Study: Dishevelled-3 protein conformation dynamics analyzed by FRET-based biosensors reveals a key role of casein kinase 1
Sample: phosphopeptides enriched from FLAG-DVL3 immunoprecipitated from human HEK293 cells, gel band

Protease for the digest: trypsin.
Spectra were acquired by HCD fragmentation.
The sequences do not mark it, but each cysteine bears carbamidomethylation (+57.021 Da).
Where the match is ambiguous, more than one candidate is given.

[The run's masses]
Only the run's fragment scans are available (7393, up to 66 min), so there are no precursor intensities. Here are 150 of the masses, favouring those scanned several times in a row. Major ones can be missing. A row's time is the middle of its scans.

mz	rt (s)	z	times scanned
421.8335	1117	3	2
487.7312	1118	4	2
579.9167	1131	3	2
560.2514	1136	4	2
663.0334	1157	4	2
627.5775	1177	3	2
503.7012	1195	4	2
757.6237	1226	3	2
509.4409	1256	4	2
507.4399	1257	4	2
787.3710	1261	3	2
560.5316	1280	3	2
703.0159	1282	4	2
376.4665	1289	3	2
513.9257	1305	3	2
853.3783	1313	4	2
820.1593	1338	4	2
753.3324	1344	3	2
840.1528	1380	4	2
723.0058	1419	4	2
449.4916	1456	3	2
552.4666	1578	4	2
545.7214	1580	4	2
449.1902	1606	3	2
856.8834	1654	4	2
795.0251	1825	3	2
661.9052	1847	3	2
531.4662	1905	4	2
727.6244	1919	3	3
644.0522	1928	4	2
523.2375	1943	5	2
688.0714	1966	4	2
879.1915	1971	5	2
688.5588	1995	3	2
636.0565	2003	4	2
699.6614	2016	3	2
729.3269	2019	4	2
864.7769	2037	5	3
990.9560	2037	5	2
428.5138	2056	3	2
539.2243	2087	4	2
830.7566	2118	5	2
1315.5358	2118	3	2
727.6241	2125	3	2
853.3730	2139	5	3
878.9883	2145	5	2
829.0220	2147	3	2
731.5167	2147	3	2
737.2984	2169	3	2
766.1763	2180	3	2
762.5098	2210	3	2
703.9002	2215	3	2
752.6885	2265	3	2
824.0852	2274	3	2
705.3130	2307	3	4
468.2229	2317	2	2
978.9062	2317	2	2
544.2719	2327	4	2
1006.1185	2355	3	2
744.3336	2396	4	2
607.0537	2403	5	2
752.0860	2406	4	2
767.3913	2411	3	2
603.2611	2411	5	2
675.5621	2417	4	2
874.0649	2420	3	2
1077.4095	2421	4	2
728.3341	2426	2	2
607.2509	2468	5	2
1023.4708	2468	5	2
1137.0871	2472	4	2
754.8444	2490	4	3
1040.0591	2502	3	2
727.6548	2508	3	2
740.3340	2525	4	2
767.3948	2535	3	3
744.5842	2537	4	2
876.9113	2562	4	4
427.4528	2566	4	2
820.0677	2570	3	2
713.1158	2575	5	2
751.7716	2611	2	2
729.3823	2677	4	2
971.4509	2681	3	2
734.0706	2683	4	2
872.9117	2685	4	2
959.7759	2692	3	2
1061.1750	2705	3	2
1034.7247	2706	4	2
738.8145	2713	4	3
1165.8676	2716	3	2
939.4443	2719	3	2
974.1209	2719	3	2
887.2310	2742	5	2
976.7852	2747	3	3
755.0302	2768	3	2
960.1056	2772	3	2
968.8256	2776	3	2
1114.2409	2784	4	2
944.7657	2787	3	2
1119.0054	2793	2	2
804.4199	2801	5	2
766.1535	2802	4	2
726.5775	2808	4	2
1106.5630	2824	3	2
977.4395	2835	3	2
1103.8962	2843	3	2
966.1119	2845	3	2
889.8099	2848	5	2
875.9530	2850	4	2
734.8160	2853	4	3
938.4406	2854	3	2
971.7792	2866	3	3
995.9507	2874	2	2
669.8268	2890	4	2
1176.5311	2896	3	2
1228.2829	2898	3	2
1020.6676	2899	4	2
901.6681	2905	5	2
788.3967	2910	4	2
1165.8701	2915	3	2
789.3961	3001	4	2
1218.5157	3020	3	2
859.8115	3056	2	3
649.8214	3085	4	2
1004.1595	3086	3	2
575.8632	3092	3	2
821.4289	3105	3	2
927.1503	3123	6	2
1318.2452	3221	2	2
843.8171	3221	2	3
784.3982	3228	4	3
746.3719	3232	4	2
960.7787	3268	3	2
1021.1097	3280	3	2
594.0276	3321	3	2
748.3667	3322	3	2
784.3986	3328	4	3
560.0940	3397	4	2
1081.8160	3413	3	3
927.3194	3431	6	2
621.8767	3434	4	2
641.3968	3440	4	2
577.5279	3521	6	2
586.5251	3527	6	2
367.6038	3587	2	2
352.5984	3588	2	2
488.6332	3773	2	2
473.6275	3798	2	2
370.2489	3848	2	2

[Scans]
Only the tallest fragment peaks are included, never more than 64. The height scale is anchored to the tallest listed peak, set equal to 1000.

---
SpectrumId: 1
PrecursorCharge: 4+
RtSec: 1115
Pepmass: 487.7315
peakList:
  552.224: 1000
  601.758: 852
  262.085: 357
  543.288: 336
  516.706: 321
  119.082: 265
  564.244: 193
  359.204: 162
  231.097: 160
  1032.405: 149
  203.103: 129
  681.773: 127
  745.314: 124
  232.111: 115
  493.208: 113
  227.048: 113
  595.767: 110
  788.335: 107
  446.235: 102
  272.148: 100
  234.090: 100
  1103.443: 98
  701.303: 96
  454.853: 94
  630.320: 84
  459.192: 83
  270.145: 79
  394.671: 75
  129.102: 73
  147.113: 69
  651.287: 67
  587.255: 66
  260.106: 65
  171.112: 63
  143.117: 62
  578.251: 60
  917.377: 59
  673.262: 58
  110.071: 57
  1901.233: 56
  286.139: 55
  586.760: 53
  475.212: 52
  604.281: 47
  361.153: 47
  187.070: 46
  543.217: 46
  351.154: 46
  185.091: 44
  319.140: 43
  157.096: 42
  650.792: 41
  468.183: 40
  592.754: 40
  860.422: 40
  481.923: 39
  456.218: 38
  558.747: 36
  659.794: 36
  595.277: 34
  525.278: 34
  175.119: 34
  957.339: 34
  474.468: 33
Fragment ions:
175.119 → y1
359.204 → y3
446.235 → y4
543.288 → y5
272.148 → y5^2
630.320 → y6
595.767 → b13^2
659.794 → b14^2
525.278 → y5-H2O
558.747 → b12-NH3^2
586.760 → b13-H2O^2
587.255 → b13-NH3^2
650.792 → b14-H2O^2
651.287 → b14-NH3^2
110.071 → Imm-H
Rank 1: QSLGHGQHGSGSGQSPSPSR [90%]
From: Hornerin (HRNR, Q86YZ3), a common contaminant

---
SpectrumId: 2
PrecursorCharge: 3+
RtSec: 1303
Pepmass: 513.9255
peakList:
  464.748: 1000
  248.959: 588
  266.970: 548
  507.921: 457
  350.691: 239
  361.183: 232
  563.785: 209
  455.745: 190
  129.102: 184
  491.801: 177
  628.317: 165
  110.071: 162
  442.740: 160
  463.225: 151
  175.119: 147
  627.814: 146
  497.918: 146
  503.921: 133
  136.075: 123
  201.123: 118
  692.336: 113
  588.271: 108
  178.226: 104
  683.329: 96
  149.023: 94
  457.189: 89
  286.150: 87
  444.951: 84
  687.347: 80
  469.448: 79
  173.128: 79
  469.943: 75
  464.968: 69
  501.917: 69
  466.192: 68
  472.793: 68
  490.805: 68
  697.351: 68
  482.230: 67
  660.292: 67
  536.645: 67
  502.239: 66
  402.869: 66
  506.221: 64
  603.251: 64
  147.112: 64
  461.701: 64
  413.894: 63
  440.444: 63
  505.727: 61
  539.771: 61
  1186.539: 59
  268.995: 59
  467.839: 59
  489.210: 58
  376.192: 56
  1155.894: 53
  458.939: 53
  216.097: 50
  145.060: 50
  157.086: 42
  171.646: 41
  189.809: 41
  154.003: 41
Fragment ions:
175.119 → y1
376.192 → y4
463.225 → y5
563.785 → y11^2
627.814 → y12^2
286.150 → b2
588.271 → b5
687.347 → b6
683.329 → b13^2
697.351 → y13-NH3^2
507.921 → prec-H2O^3
628.317 → y12^2 M+1
Rank 1: [Acetyl]-SRQSSVSFRSGGSR [99%]
From: Keratin, type II cytoskeletal 5 (KRT5, P13647) (or a close relative), a common contaminant

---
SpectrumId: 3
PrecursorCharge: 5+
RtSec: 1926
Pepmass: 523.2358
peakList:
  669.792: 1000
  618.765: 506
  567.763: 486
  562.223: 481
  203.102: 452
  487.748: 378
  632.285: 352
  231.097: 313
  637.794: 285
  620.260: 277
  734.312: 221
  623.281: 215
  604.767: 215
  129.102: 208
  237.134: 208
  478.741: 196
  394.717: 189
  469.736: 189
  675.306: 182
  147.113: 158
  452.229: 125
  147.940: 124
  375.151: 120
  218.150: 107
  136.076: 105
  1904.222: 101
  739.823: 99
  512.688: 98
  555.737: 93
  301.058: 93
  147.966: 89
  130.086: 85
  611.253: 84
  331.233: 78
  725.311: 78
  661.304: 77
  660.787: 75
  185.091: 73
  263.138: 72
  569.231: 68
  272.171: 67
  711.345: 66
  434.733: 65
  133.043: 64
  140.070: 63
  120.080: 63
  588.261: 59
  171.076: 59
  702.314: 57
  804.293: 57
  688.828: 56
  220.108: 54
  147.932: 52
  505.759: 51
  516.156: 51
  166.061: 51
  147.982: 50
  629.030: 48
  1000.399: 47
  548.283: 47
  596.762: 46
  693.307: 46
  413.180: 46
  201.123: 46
Fragment ions:
147.113 → y1
218.150 → y2
331.233 → y3
394.717 → y7^2
452.229 → y8^2
487.748 → y9^2
567.763 → y10^2
632.285 → y11^2
688.828 → y12^2
237.134 → b2
562.223 → b9^2
375.151 → b9^3
618.765 → b10^2
675.306 → b11^2
739.823 → b12^2
129.102 → y1-H2O
130.086 → y1-NH3
201.123 → y2-NH3
478.741 → y9-H2O^2
623.281 → y11-H2O^2
133.043 → Imm-C(cam)
Rank 1: VHKECCHGDLLECADDRADLAK [90%]
From: Albumin (ALB, P02769, Bos taurus), a common contaminant

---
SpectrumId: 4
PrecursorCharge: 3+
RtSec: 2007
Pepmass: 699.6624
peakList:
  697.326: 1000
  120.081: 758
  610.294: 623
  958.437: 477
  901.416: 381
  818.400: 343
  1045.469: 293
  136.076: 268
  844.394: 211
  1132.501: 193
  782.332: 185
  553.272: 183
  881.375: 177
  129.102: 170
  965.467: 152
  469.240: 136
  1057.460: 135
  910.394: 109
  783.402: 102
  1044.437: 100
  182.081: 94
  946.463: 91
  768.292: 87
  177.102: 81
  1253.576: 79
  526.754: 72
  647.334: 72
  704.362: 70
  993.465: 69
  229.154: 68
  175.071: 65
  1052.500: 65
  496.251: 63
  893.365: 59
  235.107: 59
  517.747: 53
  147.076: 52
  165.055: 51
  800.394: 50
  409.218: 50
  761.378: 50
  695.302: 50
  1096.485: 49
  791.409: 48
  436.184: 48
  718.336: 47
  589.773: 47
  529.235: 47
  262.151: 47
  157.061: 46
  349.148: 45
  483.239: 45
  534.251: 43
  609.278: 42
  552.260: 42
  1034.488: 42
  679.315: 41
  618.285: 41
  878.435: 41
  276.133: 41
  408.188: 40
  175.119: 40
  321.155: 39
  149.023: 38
Fragment ions:
175.119 → y1
262.151 → y2
409.218 → y3
496.251 → y4
553.272 → y5
610.294 → y6
697.326 → y7
844.394 → y8
901.416 → y9
958.437 → y10
1045.469 → y11
1132.501 → y12
175.071 → b2
534.251 → b6
647.334 → b7
704.362 → b8
761.378 → b9
818.400 → b10
965.467 → b11
483.239 → b11^2
1052.500 → b12
526.754 → b12^2
1253.576 → b15
679.315 → y7-H2O
157.061 → b2-H2O
800.394 → b10-H2O
1034.488 → b12-H2O
517.747 → b12-H2O^2
589.773 → b14-H2O^2
618.285 → b15-H2O^2
147.076 → a2
235.107 → internal FS
349.148 → internal GGFS
120.081 → Imm-F
Rank 1: SSSKGSLGGGFSSGGFSGGSFSR [99%]
From: Keratin, type I cytoskeletal 10 (KRT10, P13645) (or a close relative), a common contaminant

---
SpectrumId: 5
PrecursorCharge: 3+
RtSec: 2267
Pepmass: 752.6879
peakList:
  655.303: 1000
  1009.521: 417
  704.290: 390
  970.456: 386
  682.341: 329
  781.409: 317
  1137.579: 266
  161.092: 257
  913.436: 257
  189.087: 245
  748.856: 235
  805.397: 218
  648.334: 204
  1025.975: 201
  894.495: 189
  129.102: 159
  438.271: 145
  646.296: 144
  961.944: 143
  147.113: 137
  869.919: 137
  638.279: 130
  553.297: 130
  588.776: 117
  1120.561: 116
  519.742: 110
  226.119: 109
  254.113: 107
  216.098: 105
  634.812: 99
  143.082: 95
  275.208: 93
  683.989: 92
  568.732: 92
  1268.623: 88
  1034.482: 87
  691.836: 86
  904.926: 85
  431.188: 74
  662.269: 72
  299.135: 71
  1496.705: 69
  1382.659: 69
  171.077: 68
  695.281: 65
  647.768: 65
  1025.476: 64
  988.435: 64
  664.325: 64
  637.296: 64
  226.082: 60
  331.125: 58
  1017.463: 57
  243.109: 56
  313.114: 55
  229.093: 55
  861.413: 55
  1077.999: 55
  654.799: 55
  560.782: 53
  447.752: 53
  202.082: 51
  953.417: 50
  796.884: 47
Fragment ions:
147.113 → y1
275.208 → y2
438.271 → y3
553.297 → y4
682.341 → y5
781.409 → y6
894.495 → y7
447.752 → y7^2
1009.521 → y8
1137.579 → y9
1268.623 → y10
634.812 → y10^2
1382.659 → y11
691.836 → y11^2
1496.705 → y12
748.856 → y12^2
805.397 → y13^2
869.919 → y14^2
913.436 → y15^2
970.456 → y16^2
1034.482 → y17^2
1077.999 → y18^2
189.087 → b2
431.188 → b4
988.435 → b9
129.102 → y1-H2O
664.325 → y5-H2O
1120.561 → y9-NH3
560.782 → y9-NH3^2
796.884 → y13-NH3^2
861.413 → y14-NH3^2
904.926 → y15-NH3^2
961.944 → y16-NH3^2
1025.476 → y17-H2O^2
1025.975 → y17-NH3^2
171.077 → b2-H2O
299.135 → b3-H2O
161.092 → a2
202.082 → internal NS
216.098 → internal SQ
229.093 → internal NN
243.109 → internal QN
313.114 → internal NSE-H2O
331.125 → internal NSE
Rank 1: TSQNSELNNMQDLVEDYKK [99%]
From: Keratin, type II cytoskeletal 2 epidermal (KRT2, P35908) (or a close relative), a common contaminant

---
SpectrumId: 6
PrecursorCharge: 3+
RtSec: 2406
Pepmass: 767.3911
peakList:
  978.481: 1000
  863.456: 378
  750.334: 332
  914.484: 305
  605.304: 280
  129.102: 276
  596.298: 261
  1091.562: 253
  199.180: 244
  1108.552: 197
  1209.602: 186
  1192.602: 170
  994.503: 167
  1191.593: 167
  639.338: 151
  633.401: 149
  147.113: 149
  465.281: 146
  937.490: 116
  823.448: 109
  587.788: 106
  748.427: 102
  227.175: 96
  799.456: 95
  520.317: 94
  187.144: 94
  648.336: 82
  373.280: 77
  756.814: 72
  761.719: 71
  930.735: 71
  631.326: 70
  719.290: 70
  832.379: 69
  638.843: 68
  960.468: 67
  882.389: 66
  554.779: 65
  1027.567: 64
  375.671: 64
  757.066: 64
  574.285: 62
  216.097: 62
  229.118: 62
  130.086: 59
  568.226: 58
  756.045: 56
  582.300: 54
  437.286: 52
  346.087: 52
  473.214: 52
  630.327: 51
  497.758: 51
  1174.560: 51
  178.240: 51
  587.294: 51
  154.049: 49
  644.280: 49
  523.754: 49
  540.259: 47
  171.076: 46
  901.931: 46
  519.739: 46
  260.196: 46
Fragment ions:
147.113 → y1
260.196 → y2
373.280 → y3
187.144 → y3^2
520.317 → y4
633.401 → y5
748.427 → y6
863.456 → y7
978.481 → y8
1091.562 → y9
1192.602 → y10
227.175 → b2
465.281 → b4
823.448 → b7
937.490 → b8
994.503 → b9
497.758 → b9^2
1108.552 → b10
554.779 → b10^2
1209.602 → b11
605.304 → b11^2
129.102 → y1-H2O
130.086 → y1-NH3
799.456 → y7-CH4SO
914.484 → y8-CH4SO
960.468 → y8-H2O
1027.567 → y9-CH4SO
1191.593 → b11-H2O
596.298 → b11-H2O^2
199.180 → a2
437.286 → a4
761.719 → prec-NH3^3
216.097 → internal NT
229.118 → internal LD
346.087 → internal DN[Deamidated]D
473.214 → internal PNFN
644.280 → internal PNFNGN
Rank 1: IITHPNFNGNTLDN[Deamidated]DIM[Oxidation]LIK [99%]
From: Trypsin (P00761, Sus scrofa), a common contaminant

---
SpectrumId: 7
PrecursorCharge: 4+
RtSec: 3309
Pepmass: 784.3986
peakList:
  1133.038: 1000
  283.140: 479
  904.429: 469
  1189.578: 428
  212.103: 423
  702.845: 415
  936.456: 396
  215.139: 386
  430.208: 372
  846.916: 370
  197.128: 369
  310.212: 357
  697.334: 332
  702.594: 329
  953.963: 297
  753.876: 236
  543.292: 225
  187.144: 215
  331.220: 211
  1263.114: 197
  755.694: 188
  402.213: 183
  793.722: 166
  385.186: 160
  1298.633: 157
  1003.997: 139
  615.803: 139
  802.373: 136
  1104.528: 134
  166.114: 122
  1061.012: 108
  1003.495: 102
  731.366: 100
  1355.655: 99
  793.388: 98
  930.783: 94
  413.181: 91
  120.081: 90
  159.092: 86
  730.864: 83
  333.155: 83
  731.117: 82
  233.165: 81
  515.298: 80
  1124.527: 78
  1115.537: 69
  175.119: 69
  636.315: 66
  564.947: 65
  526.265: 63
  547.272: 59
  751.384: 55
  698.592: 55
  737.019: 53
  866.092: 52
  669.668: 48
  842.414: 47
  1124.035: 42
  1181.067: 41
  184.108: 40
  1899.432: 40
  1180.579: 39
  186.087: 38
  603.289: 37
Fragment ions:
175.119 → y1
331.220 → y2
166.114 → y2^2
751.384 → y6
547.272 → y9^2
615.803 → y10^2
697.334 → y11^2
753.876 → y12^2
846.916 → y13^2
564.947 → y13^3
904.429 → y14^2
603.289 → y14^3
953.963 → y15^2
636.315 → y15^3
1003.495 → y16^2
1061.012 → y17^2
1104.528 → y18^2
1133.038 → y19^2
755.694 → y19^3
1189.578 → y20^2
793.388 → y20^3
1263.114 → y21^2
842.414 → y21^3
1298.633 → y22^2
866.092 → y22^3
1355.655 → y23^2
936.456 → y24^3
702.594 → y24^4
730.864 → y25^4
215.139 → b2
1124.035 → y19-H2O^2
1124.527 → y19-NH3^2
1180.579 → y20-H2O^2
1181.067 → y20-NH3^2
197.128 → b2-H2O
310.212 → b3-H2O
187.144 → a2
184.108 → internal PN-CO
186.087 → internal NA
212.103 → internal PN
283.140 → internal PNA
333.155 → internal NAF
430.208 → internal PNAF
543.292 → internal PNAFI
120.081 → Imm-F
159.092 → Imm-W
702.845 → y24^4 M+1
731.117 → y25^4 M+1
731.366 → y25^4 M+2
793.722 → y20^3 M+1
1003.997 → y16^2 M+1
Rank 1: ITIPNAFIGSDVVDWLYHNVEGFTDRR [99%]
From: Segment polarity protein dishevelled homolog DVL-3 (DVL3, Q92997)

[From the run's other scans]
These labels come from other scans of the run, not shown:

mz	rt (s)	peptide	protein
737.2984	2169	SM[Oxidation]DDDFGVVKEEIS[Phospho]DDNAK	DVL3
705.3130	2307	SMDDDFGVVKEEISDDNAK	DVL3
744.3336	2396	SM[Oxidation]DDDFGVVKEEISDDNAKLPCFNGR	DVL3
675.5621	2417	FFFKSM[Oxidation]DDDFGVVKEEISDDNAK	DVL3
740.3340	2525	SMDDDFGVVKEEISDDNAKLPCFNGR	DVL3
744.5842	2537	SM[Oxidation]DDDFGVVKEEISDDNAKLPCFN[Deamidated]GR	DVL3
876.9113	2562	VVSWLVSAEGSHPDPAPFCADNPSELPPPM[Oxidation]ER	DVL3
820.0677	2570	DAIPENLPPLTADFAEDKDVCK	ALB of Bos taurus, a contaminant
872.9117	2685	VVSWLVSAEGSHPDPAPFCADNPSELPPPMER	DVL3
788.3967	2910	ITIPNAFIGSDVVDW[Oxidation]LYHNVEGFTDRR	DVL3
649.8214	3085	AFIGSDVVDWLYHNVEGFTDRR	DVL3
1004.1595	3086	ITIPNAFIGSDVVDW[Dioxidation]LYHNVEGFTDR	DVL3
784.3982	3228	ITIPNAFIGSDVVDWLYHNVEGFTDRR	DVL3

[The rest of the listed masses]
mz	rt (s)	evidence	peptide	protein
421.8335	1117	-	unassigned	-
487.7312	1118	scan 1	QSLGHGQHGSGSGQSPSPSR	HRNR, a contaminant
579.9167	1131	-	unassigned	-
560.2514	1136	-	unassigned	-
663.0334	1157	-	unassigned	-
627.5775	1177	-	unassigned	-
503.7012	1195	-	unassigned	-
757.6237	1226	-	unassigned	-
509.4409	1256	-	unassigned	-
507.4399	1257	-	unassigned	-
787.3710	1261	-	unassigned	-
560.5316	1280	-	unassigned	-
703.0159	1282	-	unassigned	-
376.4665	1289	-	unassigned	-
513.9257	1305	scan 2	[Acetyl]-SRQSSVSFRSGGSR	KRT5 (or a close relative), a contaminant
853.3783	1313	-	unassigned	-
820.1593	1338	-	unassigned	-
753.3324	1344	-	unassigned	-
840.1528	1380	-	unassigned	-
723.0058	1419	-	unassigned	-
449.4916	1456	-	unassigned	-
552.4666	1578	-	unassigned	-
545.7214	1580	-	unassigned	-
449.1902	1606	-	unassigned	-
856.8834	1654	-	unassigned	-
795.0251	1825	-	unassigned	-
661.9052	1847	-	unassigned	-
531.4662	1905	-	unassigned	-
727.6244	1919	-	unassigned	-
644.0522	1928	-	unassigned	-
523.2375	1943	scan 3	VHKECCHGDLLECADDRADLAK	ALB of Bos taurus, a contaminant
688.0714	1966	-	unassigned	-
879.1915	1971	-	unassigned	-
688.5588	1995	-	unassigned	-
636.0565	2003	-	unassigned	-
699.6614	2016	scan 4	SSSKGSLGGGFSSGGFSGGSFSR	KRT10 (or a close relative), a contaminant
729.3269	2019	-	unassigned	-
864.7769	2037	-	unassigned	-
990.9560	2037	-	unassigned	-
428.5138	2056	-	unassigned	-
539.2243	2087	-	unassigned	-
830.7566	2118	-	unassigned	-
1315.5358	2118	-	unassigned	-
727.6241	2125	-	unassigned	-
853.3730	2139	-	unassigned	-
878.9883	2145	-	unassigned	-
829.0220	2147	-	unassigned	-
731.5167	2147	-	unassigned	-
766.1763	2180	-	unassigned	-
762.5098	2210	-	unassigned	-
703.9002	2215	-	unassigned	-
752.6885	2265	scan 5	TSQNSELNNMQDLVEDYKK	KRT2 (or a close relative), a contaminant
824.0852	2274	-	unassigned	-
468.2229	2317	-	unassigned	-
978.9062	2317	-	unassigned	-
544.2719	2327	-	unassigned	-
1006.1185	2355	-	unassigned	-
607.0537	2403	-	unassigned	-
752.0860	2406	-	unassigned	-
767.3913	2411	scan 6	IITHPNFNGNTLDN[Deamidated]DIM[Oxidation]LIK	Trypsin (P00761) of Sus scrofa, a contaminant
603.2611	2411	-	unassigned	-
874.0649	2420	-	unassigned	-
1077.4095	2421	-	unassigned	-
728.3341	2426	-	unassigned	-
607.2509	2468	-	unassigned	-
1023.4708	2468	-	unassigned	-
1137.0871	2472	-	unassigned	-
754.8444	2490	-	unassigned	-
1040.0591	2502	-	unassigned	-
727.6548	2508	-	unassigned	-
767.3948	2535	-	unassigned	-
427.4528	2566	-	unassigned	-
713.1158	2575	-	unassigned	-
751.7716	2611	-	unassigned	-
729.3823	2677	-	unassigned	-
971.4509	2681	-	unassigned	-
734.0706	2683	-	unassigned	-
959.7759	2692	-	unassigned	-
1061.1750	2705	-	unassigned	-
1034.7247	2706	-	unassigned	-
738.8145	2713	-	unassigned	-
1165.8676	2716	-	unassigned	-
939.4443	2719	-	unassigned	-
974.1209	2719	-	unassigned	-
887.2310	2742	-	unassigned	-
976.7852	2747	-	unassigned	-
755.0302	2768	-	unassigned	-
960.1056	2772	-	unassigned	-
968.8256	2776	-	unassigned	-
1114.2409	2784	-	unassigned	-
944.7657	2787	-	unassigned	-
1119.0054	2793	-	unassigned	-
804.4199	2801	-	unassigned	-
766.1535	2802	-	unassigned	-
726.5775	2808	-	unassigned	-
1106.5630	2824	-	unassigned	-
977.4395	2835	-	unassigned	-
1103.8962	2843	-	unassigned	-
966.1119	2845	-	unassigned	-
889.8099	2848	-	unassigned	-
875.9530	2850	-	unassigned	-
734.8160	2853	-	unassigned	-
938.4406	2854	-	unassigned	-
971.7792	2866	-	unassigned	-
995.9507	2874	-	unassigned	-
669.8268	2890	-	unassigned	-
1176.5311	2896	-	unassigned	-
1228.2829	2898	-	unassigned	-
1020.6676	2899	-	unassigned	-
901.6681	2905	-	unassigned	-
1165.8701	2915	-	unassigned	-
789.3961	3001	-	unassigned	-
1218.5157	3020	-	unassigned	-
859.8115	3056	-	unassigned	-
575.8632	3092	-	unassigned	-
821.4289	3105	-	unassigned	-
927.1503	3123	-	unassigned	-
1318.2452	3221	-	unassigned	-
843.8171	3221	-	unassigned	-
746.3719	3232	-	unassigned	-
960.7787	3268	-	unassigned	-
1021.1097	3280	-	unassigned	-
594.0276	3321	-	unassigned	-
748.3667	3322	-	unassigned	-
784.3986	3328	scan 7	ITIPNAFIGSDVVDWLYHNVEGFTDRR	DVL3
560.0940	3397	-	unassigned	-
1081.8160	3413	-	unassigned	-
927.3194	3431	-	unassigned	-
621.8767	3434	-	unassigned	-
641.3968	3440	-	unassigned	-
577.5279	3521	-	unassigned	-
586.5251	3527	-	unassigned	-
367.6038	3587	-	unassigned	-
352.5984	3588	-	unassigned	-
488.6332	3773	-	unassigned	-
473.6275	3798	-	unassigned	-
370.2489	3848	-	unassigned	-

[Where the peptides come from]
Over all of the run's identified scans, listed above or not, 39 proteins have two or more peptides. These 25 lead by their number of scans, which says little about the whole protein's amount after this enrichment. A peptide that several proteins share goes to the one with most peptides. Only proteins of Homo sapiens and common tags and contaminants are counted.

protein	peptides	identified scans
Segment polarity protein dishevelled homolog DVL-3 (DVL3, Q92997)	94	311
Keratin, type II cytoskeletal 1 (KRT1, P04264), a common contaminant	41	49
Keratin, type I cytoskeletal 10 (KRT10, P13645), a common contaminant	34	45
Trypsin (P00761, Sus scrofa), a common contaminant	16	37
Keratin, type II cytoskeletal 2 epidermal (KRT2, P35908), a common contaminant	31	35
Keratin, type I cytoskeletal 9 (KRT9, P35527), a common contaminant	23	28
Albumin (ALB, P02769, Bos taurus), a common contaminant	22	26
Ataxin-2-like protein (ATXN2L, Q8WWM7)	12	19
Chymotrypsinogen A (P00766, Bos taurus), a common contaminant	6	14
Keratin, type II cytoskeletal 5 (KRT5, P13647), a common contaminant	8	8
RNA-binding protein 15 (RBM15, Q96T37)	6	6
SAFB-like transcription modulator (SLTM, Q9NWH9)	6	6
Dermcidin (DCD, P81605), a common contaminant	6	6
Alpha-S1-casein (CSN1S1, P02662, Bos taurus), a common contaminant	5	5
Constitutive coactivator of PPAR-gamma-like protein 1 (FAM120A, Q9NZB2)	4	5
Ubiquitin-ribosomal protein eL40 fusion protein (UBA52, P62987) (or a close relative)	3	5
Insulin receptor substrate 4 (IRS4, O14654)	4	4
RNA helicase aquarius (AQR, O60306)	4	4
Statherin (STATH, P02808)	3	4
Actin, cytoplasmic 2 (ACTG1, P63261) (or a close relative)	3	3
Eukaryotic translation initiation factor 3 subunit A (EIF3A, Q14152)	3	3
Keratin, type II cytoskeletal 6B (KRT6B, P04259) (or a close relative), a common contaminant	3	3
Polymeric immunoglobulin receptor (PIGR, P01833)	3	3
Pleckstrin homology domain-containing family A member 5 (PLEKHA5, Q9HAU0)	3	3
Structural maintenance of chromosomes protein 1A (SMC1A, Q14683)	3	3